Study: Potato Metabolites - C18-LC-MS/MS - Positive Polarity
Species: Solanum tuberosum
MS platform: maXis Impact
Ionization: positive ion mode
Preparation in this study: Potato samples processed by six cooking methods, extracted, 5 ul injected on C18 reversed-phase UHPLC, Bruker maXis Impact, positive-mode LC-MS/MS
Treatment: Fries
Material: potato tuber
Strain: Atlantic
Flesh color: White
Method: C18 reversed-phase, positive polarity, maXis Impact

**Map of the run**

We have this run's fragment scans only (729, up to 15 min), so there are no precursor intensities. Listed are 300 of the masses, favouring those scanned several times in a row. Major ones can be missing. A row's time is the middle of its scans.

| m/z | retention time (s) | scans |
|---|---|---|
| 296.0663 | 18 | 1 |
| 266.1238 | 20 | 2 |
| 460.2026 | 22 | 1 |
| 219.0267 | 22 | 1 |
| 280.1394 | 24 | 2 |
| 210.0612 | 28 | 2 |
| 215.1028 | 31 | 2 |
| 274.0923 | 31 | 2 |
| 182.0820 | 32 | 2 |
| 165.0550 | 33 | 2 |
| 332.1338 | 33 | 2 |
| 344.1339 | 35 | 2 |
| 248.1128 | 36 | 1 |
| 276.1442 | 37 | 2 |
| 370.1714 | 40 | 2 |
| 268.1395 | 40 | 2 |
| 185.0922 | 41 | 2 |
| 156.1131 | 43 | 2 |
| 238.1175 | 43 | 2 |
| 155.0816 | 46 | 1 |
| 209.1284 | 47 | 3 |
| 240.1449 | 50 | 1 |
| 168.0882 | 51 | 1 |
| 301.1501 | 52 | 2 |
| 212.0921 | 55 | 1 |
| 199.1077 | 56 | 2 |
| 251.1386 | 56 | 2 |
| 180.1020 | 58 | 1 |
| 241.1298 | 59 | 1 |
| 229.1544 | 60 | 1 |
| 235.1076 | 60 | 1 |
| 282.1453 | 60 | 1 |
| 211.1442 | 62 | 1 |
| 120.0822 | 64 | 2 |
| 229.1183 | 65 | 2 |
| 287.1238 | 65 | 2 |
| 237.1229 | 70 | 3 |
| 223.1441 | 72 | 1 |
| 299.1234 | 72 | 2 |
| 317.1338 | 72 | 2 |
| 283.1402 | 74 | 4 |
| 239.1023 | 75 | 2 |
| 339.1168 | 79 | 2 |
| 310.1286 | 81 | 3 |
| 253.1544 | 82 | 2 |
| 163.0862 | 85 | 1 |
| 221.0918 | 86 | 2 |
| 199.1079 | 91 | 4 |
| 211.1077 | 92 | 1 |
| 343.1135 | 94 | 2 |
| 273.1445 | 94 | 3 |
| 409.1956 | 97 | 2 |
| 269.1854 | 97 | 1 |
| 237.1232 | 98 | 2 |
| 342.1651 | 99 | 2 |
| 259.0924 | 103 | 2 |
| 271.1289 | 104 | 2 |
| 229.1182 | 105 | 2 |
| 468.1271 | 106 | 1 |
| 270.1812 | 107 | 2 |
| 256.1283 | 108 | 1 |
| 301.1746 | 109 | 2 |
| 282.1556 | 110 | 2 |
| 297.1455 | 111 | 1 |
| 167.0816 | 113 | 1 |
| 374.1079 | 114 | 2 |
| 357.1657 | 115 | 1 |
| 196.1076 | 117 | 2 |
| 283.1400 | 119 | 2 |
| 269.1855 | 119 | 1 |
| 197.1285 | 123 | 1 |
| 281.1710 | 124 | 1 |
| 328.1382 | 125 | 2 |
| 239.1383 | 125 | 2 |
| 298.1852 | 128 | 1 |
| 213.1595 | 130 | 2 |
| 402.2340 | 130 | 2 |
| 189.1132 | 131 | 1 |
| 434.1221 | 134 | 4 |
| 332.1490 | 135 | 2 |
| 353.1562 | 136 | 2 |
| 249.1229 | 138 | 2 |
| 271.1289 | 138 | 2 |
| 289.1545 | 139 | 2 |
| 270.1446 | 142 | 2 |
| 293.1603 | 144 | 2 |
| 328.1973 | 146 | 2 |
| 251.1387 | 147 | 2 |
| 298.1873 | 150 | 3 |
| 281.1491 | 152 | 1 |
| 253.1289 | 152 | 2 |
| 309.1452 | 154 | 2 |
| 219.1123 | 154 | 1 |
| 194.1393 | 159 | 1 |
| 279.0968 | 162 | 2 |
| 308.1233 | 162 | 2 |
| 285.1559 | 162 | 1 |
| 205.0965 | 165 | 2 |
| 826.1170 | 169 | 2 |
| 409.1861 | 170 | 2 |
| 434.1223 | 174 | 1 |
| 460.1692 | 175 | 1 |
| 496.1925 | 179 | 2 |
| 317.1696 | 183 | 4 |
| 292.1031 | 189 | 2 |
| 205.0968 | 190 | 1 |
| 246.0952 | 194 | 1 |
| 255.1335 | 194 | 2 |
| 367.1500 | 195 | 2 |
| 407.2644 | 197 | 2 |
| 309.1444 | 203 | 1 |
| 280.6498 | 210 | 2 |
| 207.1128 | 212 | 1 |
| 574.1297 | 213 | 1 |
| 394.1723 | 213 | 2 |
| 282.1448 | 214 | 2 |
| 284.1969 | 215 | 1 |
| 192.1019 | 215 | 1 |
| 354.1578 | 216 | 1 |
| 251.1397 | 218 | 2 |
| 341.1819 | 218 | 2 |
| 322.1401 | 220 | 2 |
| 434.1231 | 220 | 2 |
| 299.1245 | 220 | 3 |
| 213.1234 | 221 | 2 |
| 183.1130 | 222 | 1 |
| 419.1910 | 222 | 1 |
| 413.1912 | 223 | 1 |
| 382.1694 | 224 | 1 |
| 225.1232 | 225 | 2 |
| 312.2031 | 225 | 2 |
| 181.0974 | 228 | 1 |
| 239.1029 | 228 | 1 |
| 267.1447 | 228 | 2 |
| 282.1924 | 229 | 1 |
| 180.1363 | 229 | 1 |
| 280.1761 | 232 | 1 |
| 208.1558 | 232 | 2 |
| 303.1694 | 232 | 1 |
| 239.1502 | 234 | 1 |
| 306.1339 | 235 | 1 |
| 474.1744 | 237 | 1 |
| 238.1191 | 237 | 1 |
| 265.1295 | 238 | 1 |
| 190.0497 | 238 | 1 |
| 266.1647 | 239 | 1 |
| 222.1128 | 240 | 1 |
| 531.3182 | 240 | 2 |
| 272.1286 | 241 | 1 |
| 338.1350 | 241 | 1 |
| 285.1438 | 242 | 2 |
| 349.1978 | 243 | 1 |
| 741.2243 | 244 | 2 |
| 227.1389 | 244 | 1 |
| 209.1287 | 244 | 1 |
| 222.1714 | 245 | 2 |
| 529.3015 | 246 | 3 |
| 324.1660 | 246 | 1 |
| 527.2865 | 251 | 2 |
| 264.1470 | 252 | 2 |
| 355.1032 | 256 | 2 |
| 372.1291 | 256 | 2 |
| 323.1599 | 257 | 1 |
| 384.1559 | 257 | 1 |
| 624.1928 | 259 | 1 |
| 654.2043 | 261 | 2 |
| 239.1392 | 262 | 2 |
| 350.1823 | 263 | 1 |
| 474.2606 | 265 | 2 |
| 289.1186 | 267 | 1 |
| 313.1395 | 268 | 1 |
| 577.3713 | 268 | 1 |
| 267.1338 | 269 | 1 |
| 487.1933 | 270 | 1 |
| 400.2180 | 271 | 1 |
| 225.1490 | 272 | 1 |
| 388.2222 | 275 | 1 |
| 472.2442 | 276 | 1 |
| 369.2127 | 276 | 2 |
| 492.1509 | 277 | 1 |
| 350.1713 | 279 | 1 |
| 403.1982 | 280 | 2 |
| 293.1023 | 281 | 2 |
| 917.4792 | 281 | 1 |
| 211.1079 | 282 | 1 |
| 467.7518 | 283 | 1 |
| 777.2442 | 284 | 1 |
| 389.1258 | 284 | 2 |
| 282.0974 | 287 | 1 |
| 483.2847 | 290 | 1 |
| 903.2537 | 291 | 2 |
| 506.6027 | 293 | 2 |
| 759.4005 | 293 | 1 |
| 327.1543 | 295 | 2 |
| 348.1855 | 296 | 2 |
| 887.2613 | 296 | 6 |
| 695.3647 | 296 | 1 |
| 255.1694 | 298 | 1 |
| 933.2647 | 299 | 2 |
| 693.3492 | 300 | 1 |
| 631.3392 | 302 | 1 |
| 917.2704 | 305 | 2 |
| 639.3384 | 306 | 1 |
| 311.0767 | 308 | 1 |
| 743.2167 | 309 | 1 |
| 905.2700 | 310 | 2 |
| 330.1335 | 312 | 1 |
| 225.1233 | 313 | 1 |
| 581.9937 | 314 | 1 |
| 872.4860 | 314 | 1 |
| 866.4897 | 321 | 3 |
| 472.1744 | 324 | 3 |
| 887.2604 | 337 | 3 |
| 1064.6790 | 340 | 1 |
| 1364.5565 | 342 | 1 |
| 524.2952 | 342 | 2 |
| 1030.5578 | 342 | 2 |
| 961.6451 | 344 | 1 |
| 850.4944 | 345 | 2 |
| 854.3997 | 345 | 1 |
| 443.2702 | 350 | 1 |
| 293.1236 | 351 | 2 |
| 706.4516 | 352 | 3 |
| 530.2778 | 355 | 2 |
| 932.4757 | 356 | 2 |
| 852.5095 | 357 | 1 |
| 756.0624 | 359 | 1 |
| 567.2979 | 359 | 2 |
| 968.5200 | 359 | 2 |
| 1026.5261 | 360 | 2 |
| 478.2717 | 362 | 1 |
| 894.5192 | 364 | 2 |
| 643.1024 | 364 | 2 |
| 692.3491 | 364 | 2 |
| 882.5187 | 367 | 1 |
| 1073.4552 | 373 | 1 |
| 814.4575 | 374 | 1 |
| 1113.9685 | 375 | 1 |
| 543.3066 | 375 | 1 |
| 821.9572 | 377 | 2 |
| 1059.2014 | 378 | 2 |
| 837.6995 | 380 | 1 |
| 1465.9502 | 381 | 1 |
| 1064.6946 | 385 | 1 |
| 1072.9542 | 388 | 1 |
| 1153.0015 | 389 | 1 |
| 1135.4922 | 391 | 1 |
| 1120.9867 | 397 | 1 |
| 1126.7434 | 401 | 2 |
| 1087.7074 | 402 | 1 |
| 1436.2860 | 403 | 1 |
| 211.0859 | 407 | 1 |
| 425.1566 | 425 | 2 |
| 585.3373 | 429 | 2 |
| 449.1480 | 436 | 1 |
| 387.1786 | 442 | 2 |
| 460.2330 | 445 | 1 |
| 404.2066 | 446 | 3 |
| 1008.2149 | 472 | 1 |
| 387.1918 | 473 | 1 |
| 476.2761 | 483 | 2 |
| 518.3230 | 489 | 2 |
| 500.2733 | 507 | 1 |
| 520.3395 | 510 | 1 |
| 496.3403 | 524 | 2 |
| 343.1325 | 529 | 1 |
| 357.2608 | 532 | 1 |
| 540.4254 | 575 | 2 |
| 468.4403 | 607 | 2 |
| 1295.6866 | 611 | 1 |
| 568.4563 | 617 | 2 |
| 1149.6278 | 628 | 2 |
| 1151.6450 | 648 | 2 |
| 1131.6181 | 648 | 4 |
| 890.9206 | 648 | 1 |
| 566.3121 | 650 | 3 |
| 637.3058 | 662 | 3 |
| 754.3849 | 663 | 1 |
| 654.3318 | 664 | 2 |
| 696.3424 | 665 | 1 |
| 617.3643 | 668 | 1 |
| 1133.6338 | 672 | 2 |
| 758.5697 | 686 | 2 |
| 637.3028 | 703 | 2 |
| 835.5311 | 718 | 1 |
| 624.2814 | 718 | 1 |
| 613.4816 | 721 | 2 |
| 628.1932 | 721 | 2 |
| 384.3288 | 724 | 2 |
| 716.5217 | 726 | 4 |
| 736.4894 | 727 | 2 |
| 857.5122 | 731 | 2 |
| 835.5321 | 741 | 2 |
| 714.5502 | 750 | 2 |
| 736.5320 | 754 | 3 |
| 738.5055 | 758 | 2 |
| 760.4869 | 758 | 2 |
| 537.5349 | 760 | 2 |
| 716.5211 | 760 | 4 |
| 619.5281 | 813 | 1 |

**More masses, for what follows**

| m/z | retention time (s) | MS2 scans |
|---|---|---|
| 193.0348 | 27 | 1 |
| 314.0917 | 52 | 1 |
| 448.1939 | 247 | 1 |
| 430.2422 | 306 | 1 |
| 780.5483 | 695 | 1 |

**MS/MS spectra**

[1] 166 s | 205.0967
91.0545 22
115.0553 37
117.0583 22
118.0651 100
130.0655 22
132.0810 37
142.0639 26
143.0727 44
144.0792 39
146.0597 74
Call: [M+H]+, C11H12N2O2, NC(Cc1c[nH]c2ccccc12)C(=O)O, Tryptophan [level 2]. (Organoheterocyclic compounds / Indoles and derivatives).
Peak assignments:
  91.0545 C7H7+
  115.0553 C9H7+ loss of C2H6N2O2
  117.0583 C8H7N+•
  118.0651 C8H8N+ loss of C3H5NO2
  130.0655 C9H8N+ indolylmethyl (quinolinium)
  132.0810 C9H10N+ loss of C2H3NO2
  142.0639 C10H8N+ loss of CH5NO2
  143.0727 C10H9N+•
  146.0597 C9H8NO+ loss of C2H5NO

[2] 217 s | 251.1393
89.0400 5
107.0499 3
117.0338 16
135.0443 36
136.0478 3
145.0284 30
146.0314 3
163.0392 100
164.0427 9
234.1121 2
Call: [M+H]+ of C13H18N2O3, probably Caffeoyl putrescin, NCCCCNC(=O)C=Cc1ccc(O)c(O)c1. (p = 0.88). Likely class: Cinnamic acids and derivatives.
Peak assignments:
  117.0338 C8H5O+
  135.0443 C8H7O2+
  163.0392 C9H7O3+ caffeoyl acylium
Ranked candidates for C13H18N2O3 [M+H]+:
  Caffeoyl putrescin, NCCCCNC(=O)C=Cc1ccc(O)c(O)c1, p=0.88
  other, p=0.12

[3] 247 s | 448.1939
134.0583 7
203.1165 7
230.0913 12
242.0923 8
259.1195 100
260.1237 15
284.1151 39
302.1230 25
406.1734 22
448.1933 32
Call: Tentatively NC1=NC2NCC(CNc3ccc(C(=O)NC(CCC(=O)O)C(=O)O)cc3)NC2C(=O)N1 (C19H25N7O6, [M+H]+). (p = 0.54). Likely class: Carboxylic acids and derivatives.
Peak assignments:
  230.0913 C12H12N3O2+
  242.0923 C13H12N3O2+
  259.1195 C13H15N4O2+
  284.1151 C14H14N5O2+
  302.1230 C14H16N5O3+
  406.1734 C18H24N5O6+ loss of CH2N2
  448.1933 C19H26N7O6+ precursor
Ranked candidates for C19H25N7O6 [M+H]+:
  NC1=NC2NCC(CNc3ccc(C(=O)NC(CCC(=O)O)C(=O)O)cc3)NC2C(=O)N1, p=0.54
  other, p=0.46

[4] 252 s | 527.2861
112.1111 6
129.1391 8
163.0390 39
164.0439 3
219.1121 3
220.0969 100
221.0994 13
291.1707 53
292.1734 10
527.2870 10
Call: Tentatively O=C(C=Cc1ccc(O)c(O)c1)NCCCNCCCCNCCCNC(=O)C=Cc1ccc(O)c(O)c1 (C28H38N4O6, [M+H]+). (p = 0.64). Likely class: Cinnamic acids and derivatives.
Peak assignments:
  112.1111 C7H14N+
  129.1391 C7H17N2+
  163.0390 C9H7O3+
  220.0969 C12H14NO3+
  291.1707 C16H23N2O3+
  527.2870 C28H39N4O6+ precursor
Ranked candidates for C28H38N4O6 [M+H]+:
  O=C(C=Cc1ccc(O)c(O)c1)NCCCNCCCCNCCCNC(=O)C=Cc1ccc(O)c(O)c1, p=0.64
  NCCCNCCCCN(CCCNC(=O)C=Cc1ccc(O)c(O)c1)C(=O)C=Cc1ccc(O)c(O)c1, p=0.04
  NCCCN(CCCCN(CCCN)C(=O)C=Cc1ccc(O)c(O)c1)C(=O)C=Cc1ccc(O)c(O)c1, p=0.04
  other, p=0.28

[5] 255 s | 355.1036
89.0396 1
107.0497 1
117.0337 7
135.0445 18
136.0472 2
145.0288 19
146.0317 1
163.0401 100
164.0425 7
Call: Neutral formula C16H18O9 ([M+H]+); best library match Chlorogenic Acid, SMILES O=C(C=Cc1ccc(O)c(O)c1)OC1CC(O)(C(=O)O)CC(O)C1O. The isomer Cryptochlorogenic acid (O=C(C=Cc1ccc(O)c(O)c1)OC1C(O)CC(O)(C(=O)O)CC1O) fits about as well.
Peak assignments:
  89.0396 C7H5+
  107.0497 C7H7O+
  117.0337 C8H5O+
  135.0445 C8H7O2+
  145.0288 C9H5O2+
  163.0401 C9H7O3+

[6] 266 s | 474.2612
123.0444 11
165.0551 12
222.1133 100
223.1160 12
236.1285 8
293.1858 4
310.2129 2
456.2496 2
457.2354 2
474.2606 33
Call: [M+H]+ of C25H35N3O6, probably Di-dihydrocaffeoyl spermidine, O=C(CCc1ccc(O)c(O)c1)NCCCCNCCCNC(=O)CCc1ccc(O)c(O)c1. (p = 0.81). Likely class: Phenols.
Peak assignments:
  123.0444 C7H7O2+
  165.0551 C9H9O3+
  222.1133 C12H16NO3+
  236.1285 C13H18NO3+
  474.2606 C25H36N3O6+ precursor
Ranked candidates for C25H35N3O6 [M+H]+:
  Di-dihydrocaffeoyl spermidine, O=C(CCc1ccc(O)c(O)c1)NCCCCNCCCNC(=O)CCc1ccc(O)c(O)c1, p=0.81
  NCCCCN(CCCNC(=O)CCc1ccc(O)c(O)c1)C(=O)CCc1ccc(O)c(O)c1, p=0.06
  NCCCNCCCCN(C(=O)CCc1ccc(O)c(O)c1)C(=O)CCc1ccc(O)c(O)c1, p=0.03
  NCCCN(CCCCNC(=O)CCc1ccc(O)c(O)c1)C(=O)CCc1ccc(O)c(O)c1, p=0.03
  other, p=0.07

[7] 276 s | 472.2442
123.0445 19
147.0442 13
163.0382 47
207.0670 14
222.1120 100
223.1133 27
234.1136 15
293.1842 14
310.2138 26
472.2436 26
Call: Tentatively O=C(C=Cc1ccc(O)c(O)c1)NCCCCNCCCNC(=O)CCc1ccc(O)c(O)c1 (C25H33N3O6, [M+H]+). (p = 0.60).
Peak assignments:
  123.0445 C7H7O2+
  147.0442 C9H7O2+
  163.0382 C9H7O3+
  207.0670 C14H9NO+•
  222.1120 C12H16NO3+
  234.1136 C13H16NO3+
  293.1842 C16H25N2O3+
  472.2436 C25H34N3O6+ precursor
Ranked candidates for C25H33N3O6 [M+H]+:
  O=C(C=Cc1ccc(O)c(O)c1)NCCCCNCCCNC(=O)CCc1ccc(O)c(O)c1, p=0.60
  other, p=0.40

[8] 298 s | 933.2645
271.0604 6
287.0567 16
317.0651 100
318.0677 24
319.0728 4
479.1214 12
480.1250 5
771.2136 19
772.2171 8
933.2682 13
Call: Formula C43H49O23, ion [M]+. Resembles Petunidin-3-coumaroyl rutinoside-5-glucoside (COc1cc(-c2[o+]c3cc(O)cc(OC4OC(CO)C(O)C(O)C4O)c3cc2OC2OC(COC3OC(C)C(OC(=O)C=Cc4ccc(O)cc4)C(O)C3O)C(O)C(O)C2O)cc(O)c1O) but not peak for peak; possibly an isomer.
Peak assignments:
  317.0651 C16H13O7+
  771.2136 C37H39O18+
  933.2682 C43H49O23+ precursor

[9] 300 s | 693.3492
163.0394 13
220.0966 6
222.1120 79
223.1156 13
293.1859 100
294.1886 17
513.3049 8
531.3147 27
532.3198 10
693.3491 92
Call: [M+H]+ of C37H48N4O9, probably O=C(C=Cc1ccc(O)c(O)c1)NCCCN(CCCCNCCCNC(=O)CCc1ccc(O)c(O)c1)C(=O)CCc1ccc(O)c(O)c1. (p = 0.73). Likely class: Phenols.
Peak assignments:
  163.0394 C9H7O3+ caffeoyl acylium
  220.0966 C12H14NO3+
  222.1120 C12H16NO3+
  293.1859 C16H25N2O3+
  693.3491 C37H49N4O9+ precursor
Ranked candidates for C37H48N4O9 [M+H]+:
  O=C(C=Cc1ccc(O)c(O)c1)NCCCN(CCCCNCCCNC(=O)CCc1ccc(O)c(O)c1)C(=O)CCc1ccc(O)c(O)c1, p=0.73
  other, p=0.27

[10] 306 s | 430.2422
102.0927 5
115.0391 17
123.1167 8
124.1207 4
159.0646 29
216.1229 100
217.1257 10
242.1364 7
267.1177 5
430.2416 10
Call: [M+H]+ of C21H35NO8, probably COC(=O)CCC(=O)OCCN1C(C)(C)CC(OC(=O)CCC(=O)OC)CC1(C)C. (p = 0.76).
Peak assignments:
  115.0391 C5H7O3+
  123.1167 C9H15+
  159.0646 C7H11O4+
  216.1229 C10H18NO4+
  430.2416 C21H36NO8+ precursor
Ranked candidates for C21H35NO8 [M+H]+:
  COC(=O)CCC(=O)OCCN1C(C)(C)CC(OC(=O)CCC(=O)OC)CC1(C)C, p=0.76
  other, p=0.24

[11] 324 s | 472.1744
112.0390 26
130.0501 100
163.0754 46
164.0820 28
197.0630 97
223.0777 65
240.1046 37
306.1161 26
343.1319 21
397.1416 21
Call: [M+H]+ of C20H29N3O8S; a weak lead is CC(C)(C)c1cc(O)c(SCC(NC(=O)CCC(N)C(=O)O)C(=O)NCC(=O)O)cc1O or something close to it. (p = 0.51). Likely class: Carboxylic acids and derivatives.
Peak assignments:
  112.0390 C5H6NO2+
  130.0501 C5H8NO3+
  163.0754 C10H11O2+
  164.0820 C8H10N3O+
  197.0630 C10H13O2S+
  223.0777 C12H15O2S+
  240.1046 C12H18NO2S+
  343.1319 C15H23N2O5S+
  397.1416 C18H25N2O6S+ loss of C2H5NO2
Ranked candidates for C20H29N3O8S [M+H]+:
  CC(C)(C)c1cc(O)c(SCC(NC(=O)CCC(N)C(=O)O)C(=O)NCC(=O)O)cc1O, p=0.12
  other, p=0.88

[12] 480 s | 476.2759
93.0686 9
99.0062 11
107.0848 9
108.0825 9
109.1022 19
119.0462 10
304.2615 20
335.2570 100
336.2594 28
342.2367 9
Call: Lipid: LPE 18:3 (C23H42NO7P, [M+H]+).
Peak assignments:
  93.0686 C7H9+
  107.0848 C8H11+
  109.1022 C8H13+
  304.2615 C20H34NO+
  335.2570 C21H35O3+

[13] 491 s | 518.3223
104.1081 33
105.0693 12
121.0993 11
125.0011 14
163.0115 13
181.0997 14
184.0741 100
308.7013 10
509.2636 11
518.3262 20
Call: lysophosphatidylcholine; LPC 18:3; C26H48NO7P; [M+H]+.
Peak assignments:
  104.1081 C5H14NO+
  105.0693 C8H9+
  184.0741 C5H15NO4P+
  518.3262 C26H49NO7P+ precursor

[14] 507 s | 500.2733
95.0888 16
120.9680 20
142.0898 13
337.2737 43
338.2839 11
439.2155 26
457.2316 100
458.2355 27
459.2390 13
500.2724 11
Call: Likely the lipid LPE 18:2 (C23H44NO7P, [M+Na]+). (p = 0.75).
Peak assignments:
  120.9680 C2H2O4P+
  457.2316 C21H39NaO7P+ loss of C2H5N
  500.2724 C23H44NNaO7P+ precursor

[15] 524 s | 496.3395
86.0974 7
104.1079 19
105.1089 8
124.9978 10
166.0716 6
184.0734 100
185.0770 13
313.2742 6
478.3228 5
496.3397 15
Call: LPC 16:0, C24H50NO7P, [M+H]+; lysophosphatidylcholine by its class-specific fragments.
Peak assignments:
  86.0974 C5H12N+
  104.1079 C5H14NO+
  184.0734 C5H15NO4P+
  313.2742 C19H37O3+
  496.3397 C24H51NO7P+ precursor

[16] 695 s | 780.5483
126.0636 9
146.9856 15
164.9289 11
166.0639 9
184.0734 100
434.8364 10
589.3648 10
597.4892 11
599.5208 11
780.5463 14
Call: A weak lead: PC 36:5, C44H78NO8P, [M+H]+. (p = 0.52).
Peak assignments:
  184.0734 C5H15NO4P+
  780.5463 C44H79NO8P+ precursor

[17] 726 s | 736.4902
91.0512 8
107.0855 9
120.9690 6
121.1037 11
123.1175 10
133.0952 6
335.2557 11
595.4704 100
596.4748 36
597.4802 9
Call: [M+H]+ of PE 36:6, C41H70NO8P (rule-based lipid annotation).
Peak assignments:
  107.0855 C8H11+
  120.9690 C2H2O4P+
  123.1175 C9H15+
  335.2557 C21H35O3+

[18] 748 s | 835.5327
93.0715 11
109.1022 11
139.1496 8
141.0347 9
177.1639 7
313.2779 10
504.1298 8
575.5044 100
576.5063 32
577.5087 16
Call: Likely the lipid PI 34:2 (C43H79O13P, [M+H]+). (p = 0.78).
Peak assignments:
  109.1022 C8H13+
  177.1639 C13H21+
  575.5044 C37H67O4+

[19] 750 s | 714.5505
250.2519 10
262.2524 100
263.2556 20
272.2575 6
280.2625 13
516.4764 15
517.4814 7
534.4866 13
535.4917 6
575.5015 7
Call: A weak lead: HexCer 34:2;O3, C40H75NO9, [M+H]+. (p = 0.53).
Peak assignments:
  250.2519 C17H32N+
  262.2524 C18H32N+
  272.2575 C16H34NO2+
  280.2625 C18H34NO+
  516.4764 C34H62NO2+
  534.4866 C34H64NO3+
  575.5015 C37H67O4+

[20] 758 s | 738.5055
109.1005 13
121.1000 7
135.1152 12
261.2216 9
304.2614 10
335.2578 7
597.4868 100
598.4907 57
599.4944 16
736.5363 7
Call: PE 36:5, C41H72NO8P, [M+H]+; phosphatidylethanolamine by its class-specific fragments.
Peak assignments:
  109.1005 C8H13+
  121.1000 C9H13+
  261.2216 C18H29O+
  304.2614 C20H34NO+
  335.2578 C21H35O3+
  597.4868 C39H65O4+

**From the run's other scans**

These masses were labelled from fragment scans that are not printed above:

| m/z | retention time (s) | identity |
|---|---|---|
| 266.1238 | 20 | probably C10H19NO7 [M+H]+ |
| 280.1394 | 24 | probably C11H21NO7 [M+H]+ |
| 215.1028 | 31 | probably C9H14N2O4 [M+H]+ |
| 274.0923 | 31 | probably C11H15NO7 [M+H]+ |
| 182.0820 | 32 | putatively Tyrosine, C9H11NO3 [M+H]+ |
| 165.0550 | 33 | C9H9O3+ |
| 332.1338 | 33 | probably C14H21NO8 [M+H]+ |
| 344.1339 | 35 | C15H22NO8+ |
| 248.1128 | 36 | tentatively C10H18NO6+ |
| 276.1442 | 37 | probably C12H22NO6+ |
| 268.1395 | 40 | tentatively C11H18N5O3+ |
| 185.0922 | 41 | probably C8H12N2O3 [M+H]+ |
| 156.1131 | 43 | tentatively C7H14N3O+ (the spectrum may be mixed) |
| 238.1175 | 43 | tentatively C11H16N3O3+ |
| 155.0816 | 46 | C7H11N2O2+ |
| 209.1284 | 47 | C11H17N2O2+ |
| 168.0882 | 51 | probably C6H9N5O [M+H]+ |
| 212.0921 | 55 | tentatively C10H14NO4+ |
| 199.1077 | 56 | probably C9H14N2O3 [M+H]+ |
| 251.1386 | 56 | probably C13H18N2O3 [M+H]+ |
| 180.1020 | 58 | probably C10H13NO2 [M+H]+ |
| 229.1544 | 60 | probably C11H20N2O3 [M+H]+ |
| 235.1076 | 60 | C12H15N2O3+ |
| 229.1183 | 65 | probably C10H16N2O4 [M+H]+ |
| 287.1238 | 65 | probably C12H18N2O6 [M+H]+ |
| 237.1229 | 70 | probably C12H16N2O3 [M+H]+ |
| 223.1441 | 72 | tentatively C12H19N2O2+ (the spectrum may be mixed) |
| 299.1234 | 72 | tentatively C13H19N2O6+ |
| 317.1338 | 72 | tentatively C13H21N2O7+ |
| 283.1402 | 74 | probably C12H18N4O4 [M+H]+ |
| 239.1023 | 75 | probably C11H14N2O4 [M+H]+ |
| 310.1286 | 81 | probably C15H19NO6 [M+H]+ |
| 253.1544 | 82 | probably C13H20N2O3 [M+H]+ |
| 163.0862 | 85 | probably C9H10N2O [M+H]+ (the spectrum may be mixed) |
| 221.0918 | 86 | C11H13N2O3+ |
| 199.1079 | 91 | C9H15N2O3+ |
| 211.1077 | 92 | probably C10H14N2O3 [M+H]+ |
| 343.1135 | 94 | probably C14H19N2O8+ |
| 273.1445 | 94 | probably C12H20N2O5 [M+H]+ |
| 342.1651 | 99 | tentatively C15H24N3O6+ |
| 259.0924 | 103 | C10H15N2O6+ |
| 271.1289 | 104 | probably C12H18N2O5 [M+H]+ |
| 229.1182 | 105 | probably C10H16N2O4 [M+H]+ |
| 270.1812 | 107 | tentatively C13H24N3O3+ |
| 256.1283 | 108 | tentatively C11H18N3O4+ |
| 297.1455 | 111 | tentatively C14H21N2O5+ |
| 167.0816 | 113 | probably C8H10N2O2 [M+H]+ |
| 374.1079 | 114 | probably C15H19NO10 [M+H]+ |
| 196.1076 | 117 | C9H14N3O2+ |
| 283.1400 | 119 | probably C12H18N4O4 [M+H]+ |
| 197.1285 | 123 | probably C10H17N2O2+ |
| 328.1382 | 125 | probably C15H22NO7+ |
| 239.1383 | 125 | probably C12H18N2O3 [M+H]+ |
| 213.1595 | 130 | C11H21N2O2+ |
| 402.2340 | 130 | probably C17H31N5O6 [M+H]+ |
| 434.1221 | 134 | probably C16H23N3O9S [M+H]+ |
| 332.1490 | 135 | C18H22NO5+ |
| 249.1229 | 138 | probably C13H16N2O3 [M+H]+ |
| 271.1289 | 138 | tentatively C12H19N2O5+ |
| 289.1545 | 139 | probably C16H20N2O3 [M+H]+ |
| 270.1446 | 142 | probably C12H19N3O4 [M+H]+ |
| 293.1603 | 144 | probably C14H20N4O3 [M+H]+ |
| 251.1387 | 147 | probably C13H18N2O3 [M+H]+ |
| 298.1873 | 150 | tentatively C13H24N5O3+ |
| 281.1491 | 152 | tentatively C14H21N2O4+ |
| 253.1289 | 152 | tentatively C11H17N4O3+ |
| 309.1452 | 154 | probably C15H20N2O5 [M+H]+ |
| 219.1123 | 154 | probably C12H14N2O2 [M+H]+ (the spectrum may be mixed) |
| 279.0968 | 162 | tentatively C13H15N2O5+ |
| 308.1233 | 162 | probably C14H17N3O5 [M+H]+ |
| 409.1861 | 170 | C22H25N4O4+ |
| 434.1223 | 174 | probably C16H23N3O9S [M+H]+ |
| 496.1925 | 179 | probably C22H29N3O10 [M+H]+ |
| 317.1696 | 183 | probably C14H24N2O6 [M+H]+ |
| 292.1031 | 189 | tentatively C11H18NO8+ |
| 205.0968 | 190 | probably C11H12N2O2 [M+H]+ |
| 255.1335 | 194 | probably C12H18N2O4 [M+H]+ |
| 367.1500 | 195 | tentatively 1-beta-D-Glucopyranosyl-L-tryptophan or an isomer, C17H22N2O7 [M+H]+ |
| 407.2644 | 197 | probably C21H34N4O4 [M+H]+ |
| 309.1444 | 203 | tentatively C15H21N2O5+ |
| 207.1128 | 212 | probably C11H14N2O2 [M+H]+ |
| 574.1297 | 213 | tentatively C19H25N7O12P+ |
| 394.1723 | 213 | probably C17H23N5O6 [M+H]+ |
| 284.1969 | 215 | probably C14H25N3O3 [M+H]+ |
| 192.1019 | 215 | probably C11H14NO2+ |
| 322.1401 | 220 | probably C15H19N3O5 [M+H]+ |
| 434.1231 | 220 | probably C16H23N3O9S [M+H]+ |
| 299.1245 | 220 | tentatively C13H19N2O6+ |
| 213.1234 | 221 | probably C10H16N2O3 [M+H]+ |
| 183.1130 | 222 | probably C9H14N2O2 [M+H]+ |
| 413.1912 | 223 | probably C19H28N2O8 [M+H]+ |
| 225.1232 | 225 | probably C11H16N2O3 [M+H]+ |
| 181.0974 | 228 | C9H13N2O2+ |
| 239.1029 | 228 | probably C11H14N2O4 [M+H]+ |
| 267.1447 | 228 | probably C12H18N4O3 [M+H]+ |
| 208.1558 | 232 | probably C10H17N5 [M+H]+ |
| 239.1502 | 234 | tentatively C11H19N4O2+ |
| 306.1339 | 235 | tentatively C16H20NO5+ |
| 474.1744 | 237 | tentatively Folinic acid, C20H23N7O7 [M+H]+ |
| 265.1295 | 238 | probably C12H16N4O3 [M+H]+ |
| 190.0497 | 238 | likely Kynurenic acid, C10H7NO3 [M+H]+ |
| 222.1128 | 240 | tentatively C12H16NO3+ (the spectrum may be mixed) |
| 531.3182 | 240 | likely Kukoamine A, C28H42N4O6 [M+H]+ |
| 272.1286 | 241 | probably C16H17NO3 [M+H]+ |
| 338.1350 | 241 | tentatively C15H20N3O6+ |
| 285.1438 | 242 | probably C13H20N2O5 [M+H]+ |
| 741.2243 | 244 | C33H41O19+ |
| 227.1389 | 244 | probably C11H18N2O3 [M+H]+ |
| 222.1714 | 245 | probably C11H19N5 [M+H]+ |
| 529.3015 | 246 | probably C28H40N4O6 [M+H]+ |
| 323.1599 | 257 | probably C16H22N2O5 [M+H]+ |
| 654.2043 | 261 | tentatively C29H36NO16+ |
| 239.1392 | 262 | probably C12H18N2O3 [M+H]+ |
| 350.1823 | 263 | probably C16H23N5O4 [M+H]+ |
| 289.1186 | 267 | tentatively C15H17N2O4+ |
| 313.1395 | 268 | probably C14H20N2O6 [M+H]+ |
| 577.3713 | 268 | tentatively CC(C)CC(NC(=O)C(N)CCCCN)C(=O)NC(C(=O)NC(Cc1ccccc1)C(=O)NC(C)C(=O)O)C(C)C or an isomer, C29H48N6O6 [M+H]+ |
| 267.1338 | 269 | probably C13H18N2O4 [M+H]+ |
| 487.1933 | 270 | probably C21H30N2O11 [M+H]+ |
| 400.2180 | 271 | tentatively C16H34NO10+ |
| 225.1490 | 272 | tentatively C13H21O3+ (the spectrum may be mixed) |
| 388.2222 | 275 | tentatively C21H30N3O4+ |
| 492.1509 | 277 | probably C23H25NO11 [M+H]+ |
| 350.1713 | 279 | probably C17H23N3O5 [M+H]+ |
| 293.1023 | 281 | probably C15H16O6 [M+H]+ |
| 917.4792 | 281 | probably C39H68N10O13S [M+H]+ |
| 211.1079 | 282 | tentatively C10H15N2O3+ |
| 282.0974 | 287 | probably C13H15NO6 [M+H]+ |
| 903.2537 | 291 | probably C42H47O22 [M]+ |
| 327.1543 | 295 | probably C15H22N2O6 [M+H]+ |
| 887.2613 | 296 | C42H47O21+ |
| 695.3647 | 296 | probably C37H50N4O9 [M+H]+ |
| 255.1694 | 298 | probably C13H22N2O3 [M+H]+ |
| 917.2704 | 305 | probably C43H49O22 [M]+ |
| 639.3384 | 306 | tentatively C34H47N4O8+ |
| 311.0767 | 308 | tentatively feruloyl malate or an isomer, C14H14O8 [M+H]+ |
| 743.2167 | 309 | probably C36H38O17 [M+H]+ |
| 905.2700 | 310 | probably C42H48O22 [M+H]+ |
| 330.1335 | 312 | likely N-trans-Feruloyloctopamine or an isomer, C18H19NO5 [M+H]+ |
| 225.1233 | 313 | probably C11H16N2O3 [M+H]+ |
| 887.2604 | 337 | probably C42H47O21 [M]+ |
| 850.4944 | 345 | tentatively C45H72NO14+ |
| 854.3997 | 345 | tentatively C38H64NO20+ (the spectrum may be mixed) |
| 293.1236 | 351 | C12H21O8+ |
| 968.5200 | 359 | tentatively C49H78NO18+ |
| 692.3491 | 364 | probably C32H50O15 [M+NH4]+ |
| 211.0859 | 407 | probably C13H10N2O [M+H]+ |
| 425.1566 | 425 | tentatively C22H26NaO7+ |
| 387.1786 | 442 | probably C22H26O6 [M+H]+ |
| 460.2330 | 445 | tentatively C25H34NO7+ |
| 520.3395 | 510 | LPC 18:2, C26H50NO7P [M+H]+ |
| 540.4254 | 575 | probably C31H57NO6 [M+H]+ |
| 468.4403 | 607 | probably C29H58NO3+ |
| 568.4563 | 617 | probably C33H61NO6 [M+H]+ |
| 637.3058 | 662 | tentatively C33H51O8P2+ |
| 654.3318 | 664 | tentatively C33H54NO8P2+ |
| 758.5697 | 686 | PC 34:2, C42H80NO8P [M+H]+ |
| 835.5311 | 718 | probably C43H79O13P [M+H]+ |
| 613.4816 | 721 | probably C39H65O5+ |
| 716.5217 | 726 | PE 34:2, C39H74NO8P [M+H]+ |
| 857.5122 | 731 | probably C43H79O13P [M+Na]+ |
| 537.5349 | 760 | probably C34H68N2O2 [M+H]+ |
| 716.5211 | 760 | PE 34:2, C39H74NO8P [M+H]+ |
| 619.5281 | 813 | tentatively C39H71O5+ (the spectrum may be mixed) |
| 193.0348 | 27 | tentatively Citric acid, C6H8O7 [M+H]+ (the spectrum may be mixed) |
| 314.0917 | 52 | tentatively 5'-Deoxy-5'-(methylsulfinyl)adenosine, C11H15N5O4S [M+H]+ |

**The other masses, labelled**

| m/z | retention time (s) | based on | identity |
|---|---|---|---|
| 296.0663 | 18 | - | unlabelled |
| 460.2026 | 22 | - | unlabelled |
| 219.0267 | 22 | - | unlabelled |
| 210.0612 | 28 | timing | probably [M+NH4]+ of the molecule that gives 193.0348 (tentatively Citric acid) |
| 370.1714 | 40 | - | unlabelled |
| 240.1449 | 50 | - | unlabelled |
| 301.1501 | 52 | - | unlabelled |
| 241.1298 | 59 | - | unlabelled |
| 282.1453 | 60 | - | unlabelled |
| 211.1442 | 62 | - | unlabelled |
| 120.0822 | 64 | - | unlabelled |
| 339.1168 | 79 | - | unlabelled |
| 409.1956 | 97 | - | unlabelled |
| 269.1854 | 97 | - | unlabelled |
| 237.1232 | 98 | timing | probably [M+H-2H2O]+ of the molecule that gives 273.1445 (C12H20N2O5) |
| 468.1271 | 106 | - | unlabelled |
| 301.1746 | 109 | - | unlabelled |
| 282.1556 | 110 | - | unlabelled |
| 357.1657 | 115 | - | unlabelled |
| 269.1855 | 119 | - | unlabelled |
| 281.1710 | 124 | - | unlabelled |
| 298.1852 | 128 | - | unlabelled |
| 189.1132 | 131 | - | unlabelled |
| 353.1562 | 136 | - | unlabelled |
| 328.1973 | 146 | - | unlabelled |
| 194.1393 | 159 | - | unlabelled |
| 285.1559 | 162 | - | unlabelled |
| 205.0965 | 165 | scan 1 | putatively Tryptophan, C11H12N2O2 [M+H]+ |
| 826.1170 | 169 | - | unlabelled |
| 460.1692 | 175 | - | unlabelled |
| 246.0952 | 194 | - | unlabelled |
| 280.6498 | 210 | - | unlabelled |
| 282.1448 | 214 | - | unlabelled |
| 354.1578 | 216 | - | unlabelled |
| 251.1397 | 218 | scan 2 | likely Caffeoyl putrescin, C13H18N2O3 [M+H]+ |
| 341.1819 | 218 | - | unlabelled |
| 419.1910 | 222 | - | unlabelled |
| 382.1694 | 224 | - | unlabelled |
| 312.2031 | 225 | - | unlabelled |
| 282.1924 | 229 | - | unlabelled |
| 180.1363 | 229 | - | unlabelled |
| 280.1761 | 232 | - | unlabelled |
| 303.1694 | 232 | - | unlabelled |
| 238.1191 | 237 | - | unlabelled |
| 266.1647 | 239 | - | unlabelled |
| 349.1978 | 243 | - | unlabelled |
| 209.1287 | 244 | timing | probably [M+H-H2O]+ of the molecule that gives 227.1389 (C11H18N2O3) |
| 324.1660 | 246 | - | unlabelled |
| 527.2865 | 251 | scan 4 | tentatively O=C(C=Cc1ccc(O)c(O)c1)NCCCNCCCCNCCCNC(=O)C=Cc1ccc(O)c(O)c1, C28H38N4O6 [M+H]+ |
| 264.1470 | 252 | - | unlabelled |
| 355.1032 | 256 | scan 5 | putatively Chlorogenic Acid or an isomer, C16H18O9 [M+H]+ |
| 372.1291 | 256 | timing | probably [M+NH4]+ of the molecule that gives 355.1032 (putatively Chlorogenic Acid or an isomer) |
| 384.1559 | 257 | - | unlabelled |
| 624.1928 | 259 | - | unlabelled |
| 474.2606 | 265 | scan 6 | likely Di-dihydrocaffeoyl spermidine, C25H35N3O6 [M+H]+ |
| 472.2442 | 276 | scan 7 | tentatively O=C(C=Cc1ccc(O)c(O)c1)NCCCCNCCCNC(=O)CCc1ccc(O)c(O)c1, C25H33N3O6 [M+H]+ |
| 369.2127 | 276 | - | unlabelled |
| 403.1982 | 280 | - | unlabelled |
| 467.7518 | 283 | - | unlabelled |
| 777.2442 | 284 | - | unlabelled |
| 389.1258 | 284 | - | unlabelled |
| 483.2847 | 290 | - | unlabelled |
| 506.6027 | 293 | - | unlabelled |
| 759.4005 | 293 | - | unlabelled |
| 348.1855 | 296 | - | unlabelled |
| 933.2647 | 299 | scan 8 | tentatively Petunidin-3-coumaroyl rutinoside-5-glucoside or an isomer, C43H49O23 [M]+ |
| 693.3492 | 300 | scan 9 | likely O=C(C=Cc1ccc(O)c(O)c1)NCCCN(CCCCNCCCNC(=O)CCc1ccc(O)c(O)c1)C(=O)CCc1ccc(O)c(O)c1, C37H48N4O9 [M+H]+ |
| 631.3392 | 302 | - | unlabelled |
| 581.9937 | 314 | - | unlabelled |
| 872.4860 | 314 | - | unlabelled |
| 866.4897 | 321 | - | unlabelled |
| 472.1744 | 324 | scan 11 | tentatively CC(C)(C)c1cc(O)c(SCC(NC(=O)CCC(N)C(=O)O)C(=O)NCC(=O)O)cc1O or an isomer, C20H29N3O8S [M+H]+ |
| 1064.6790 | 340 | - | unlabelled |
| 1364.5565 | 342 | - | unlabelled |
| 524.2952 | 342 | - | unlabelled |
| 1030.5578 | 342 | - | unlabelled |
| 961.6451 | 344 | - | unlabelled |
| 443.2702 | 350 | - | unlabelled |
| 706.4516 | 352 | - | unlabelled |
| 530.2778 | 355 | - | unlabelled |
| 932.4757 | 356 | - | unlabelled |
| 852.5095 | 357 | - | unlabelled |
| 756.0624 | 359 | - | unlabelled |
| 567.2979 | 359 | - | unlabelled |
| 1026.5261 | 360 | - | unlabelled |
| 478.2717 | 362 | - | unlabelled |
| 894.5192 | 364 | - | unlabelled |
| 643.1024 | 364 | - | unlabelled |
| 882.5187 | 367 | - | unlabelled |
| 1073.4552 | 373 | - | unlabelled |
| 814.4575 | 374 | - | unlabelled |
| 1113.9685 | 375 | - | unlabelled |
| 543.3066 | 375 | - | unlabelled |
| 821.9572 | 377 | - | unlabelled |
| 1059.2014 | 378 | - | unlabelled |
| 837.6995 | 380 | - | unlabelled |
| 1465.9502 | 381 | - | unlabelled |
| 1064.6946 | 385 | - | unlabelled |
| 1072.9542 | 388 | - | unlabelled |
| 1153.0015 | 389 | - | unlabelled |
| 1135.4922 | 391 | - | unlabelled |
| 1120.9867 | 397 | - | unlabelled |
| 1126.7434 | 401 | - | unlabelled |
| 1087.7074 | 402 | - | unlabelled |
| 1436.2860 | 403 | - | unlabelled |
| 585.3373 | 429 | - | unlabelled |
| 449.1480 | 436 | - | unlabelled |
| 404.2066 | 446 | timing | probably [M+NH4]+ of the molecule that gives 387.1786 (C22H26O6) |
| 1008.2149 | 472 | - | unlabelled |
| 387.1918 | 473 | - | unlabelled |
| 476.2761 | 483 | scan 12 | LPE 18:3, C23H42NO7P [M+H]+ |
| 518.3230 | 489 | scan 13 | LPC 18:3, C26H48NO7P [M+H]+ |
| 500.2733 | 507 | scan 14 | likely LPE 18:2, C23H44NO7P [M+Na]+ |
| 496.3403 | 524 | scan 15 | LPC 16:0, C24H50NO7P [M+H]+ |
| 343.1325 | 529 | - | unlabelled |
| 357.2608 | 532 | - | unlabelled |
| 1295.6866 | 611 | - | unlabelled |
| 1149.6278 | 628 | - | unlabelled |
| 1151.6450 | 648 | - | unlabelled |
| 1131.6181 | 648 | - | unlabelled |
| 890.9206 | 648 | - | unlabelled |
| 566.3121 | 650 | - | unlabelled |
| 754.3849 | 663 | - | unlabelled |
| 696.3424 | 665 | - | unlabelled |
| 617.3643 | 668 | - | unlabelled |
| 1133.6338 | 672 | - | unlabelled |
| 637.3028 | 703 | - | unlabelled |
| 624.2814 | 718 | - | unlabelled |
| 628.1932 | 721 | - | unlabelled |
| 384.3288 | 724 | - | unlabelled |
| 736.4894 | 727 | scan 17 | PE 36:6, C41H70NO8P [M+H]+ |
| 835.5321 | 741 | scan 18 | likely PI 34:2, C43H79O13P [M+H]+ |
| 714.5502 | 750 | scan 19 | tentatively HexCer 34:2;O3, C40H75NO9 [M+H]+ |
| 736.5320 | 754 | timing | probably [M+Na]+ of the molecule that gives 714.5502 (tentatively HexCer 34:2;O3) |
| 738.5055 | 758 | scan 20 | PE 36:5, C41H72NO8P [M+H]+ |
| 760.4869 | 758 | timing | probably [M+Na]+ of the molecule that gives 738.5055 (PE 36:5) |
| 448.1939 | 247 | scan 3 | tentatively NC1=NC2NCC(CNc3ccc(C(=O)NC(CCC(=O)O)C(=O)O)cc3)NC2C(=O)N1, C19H25N7O6 [M+H]+ |
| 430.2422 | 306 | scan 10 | likely COC(=O)CCC(=O)OCCN1C(C)(C)CC(OC(=O)CCC(=O)OC)CC1(C)C, C21H35NO8 [M+H]+, usually a lab contaminant |
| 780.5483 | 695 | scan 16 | tentatively PC 36:5, C44H78NO8P [M+H]+ |

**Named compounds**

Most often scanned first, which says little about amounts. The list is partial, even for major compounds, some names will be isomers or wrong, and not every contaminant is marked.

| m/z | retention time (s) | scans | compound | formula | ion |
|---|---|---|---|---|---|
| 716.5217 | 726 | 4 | PE 34:2 | C39H74NO8P | [M+H]+ |
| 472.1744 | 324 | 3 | tentatively CC(C)(C)c1cc(O)c(SCC(NC(=O)CCC(N)C(=O)O)C(=O)NCC(=O)O)cc1O or an isomer | C20H29N3O8S | [M+H]+ |
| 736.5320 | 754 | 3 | tentatively HexCer 34:2;O3 | C40H75NO9 | probably [M+Na]+ |
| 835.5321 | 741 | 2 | likely PI 34:2 | C43H79O13P | [M+H]+ |
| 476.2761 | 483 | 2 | LPE 18:3 | C23H42NO7P | [M+H]+ |
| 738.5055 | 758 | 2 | PE 36:5 | C41H72NO8P | [M+H]+ |
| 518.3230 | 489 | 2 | LPC 18:3 | C26H48NO7P | [M+H]+ |
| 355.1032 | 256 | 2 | putatively Chlorogenic Acid or an isomer | C16H18O9 | [M+H]+ |
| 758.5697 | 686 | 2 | PC 34:2 | C42H80NO8P | [M+H]+ |
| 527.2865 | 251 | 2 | tentatively O=C(C=Cc1ccc(O)c(O)c1)NCCCNCCCCNCCCNC(=O)C=Cc1ccc(O)c(O)c1 | C28H38N4O6 | [M+H]+ |
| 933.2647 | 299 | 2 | tentatively Petunidin-3-coumaroyl rutinoside-5-glucoside or an isomer | C43H49O23 | [M]+ |
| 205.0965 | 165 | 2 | putatively Tryptophan | C11H12N2O2 | [M+H]+ |
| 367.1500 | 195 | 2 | tentatively 1-beta-D-Glucopyranosyl-L-tryptophan or an isomer | C17H22N2O7 | [M+H]+ |
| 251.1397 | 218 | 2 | likely Caffeoyl putrescin | C13H18N2O3 | [M+H]+ |
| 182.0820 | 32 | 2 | putatively Tyrosine | C9H11NO3 | [M+H]+ |
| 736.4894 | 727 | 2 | PE 36:6 | C41H70NO8P | [M+H]+ |
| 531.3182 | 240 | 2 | likely Kukoamine A | C28H42N4O6 | [M+H]+ |
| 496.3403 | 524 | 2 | LPC 16:0 | C24H50NO7P | [M+H]+ |
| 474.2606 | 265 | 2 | likely Di-dihydrocaffeoyl spermidine | C25H35N3O6 | [M+H]+ |
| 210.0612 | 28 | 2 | tentatively Citric acid (the spectrum may be mixed) | C6H8O7 | probably [M+NH4]+ |
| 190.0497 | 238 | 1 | likely Kynurenic acid | C10H7NO3 | [M+H]+ |
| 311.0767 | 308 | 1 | tentatively feruloyl malate or an isomer | C14H14O8 | [M+H]+ |
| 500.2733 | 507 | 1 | likely LPE 18:2 | C23H44NO7P | [M+Na]+ |
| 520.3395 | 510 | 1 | LPC 18:2 | C26H50NO7P | [M+H]+ |
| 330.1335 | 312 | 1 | likely N-trans-Feruloyloctopamine or an isomer | C18H19NO5 | [M+H]+ |
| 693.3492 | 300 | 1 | likely O=C(C=Cc1ccc(O)c(O)c1)NCCCN(CCCCNCCCNC(=O)CCc1ccc(O)c(O)c1)C(=O)CCc1ccc(O)c(O)c1 | C37H48N4O9 | [M+H]+ |
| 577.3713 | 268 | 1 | tentatively CC(C)CC(NC(=O)C(N)CCCCN)C(=O)NC(C(=O)NC(Cc1ccccc1)C(=O)NC(C)C(=O)O)C(C)C or an isomer | C29H48N6O6 | [M+H]+ |
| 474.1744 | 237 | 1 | tentatively Folinic acid | C20H23N7O7 | [M+H]+ |
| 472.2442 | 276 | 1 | tentatively O=C(C=Cc1ccc(O)c(O)c1)NCCCCNCCCNC(=O)CCc1ccc(O)c(O)c1 | C25H33N3O6 | [M+H]+ |
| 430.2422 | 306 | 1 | likely COC(=O)CCC(=O)OCCN1C(C)(C)CC(OC(=O)CCC(=O)OC)CC1(C)C, usually a lab contaminant | C21H35NO8 | [M+H]+ |
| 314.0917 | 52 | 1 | tentatively 5'-Deoxy-5'-(methylsulfinyl)adenosine | C11H15N5O4S | [M+H]+ |
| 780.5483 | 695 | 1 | tentatively PC 36:5 | C44H78NO8P | [M+H]+ |
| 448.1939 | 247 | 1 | tentatively NC1=NC2NCC(CNc3ccc(C(=O)NC(CCC(=O)O)C(=O)O)cc3)NC2C(=O)N1 | C19H25N7O6 | [M+H]+ |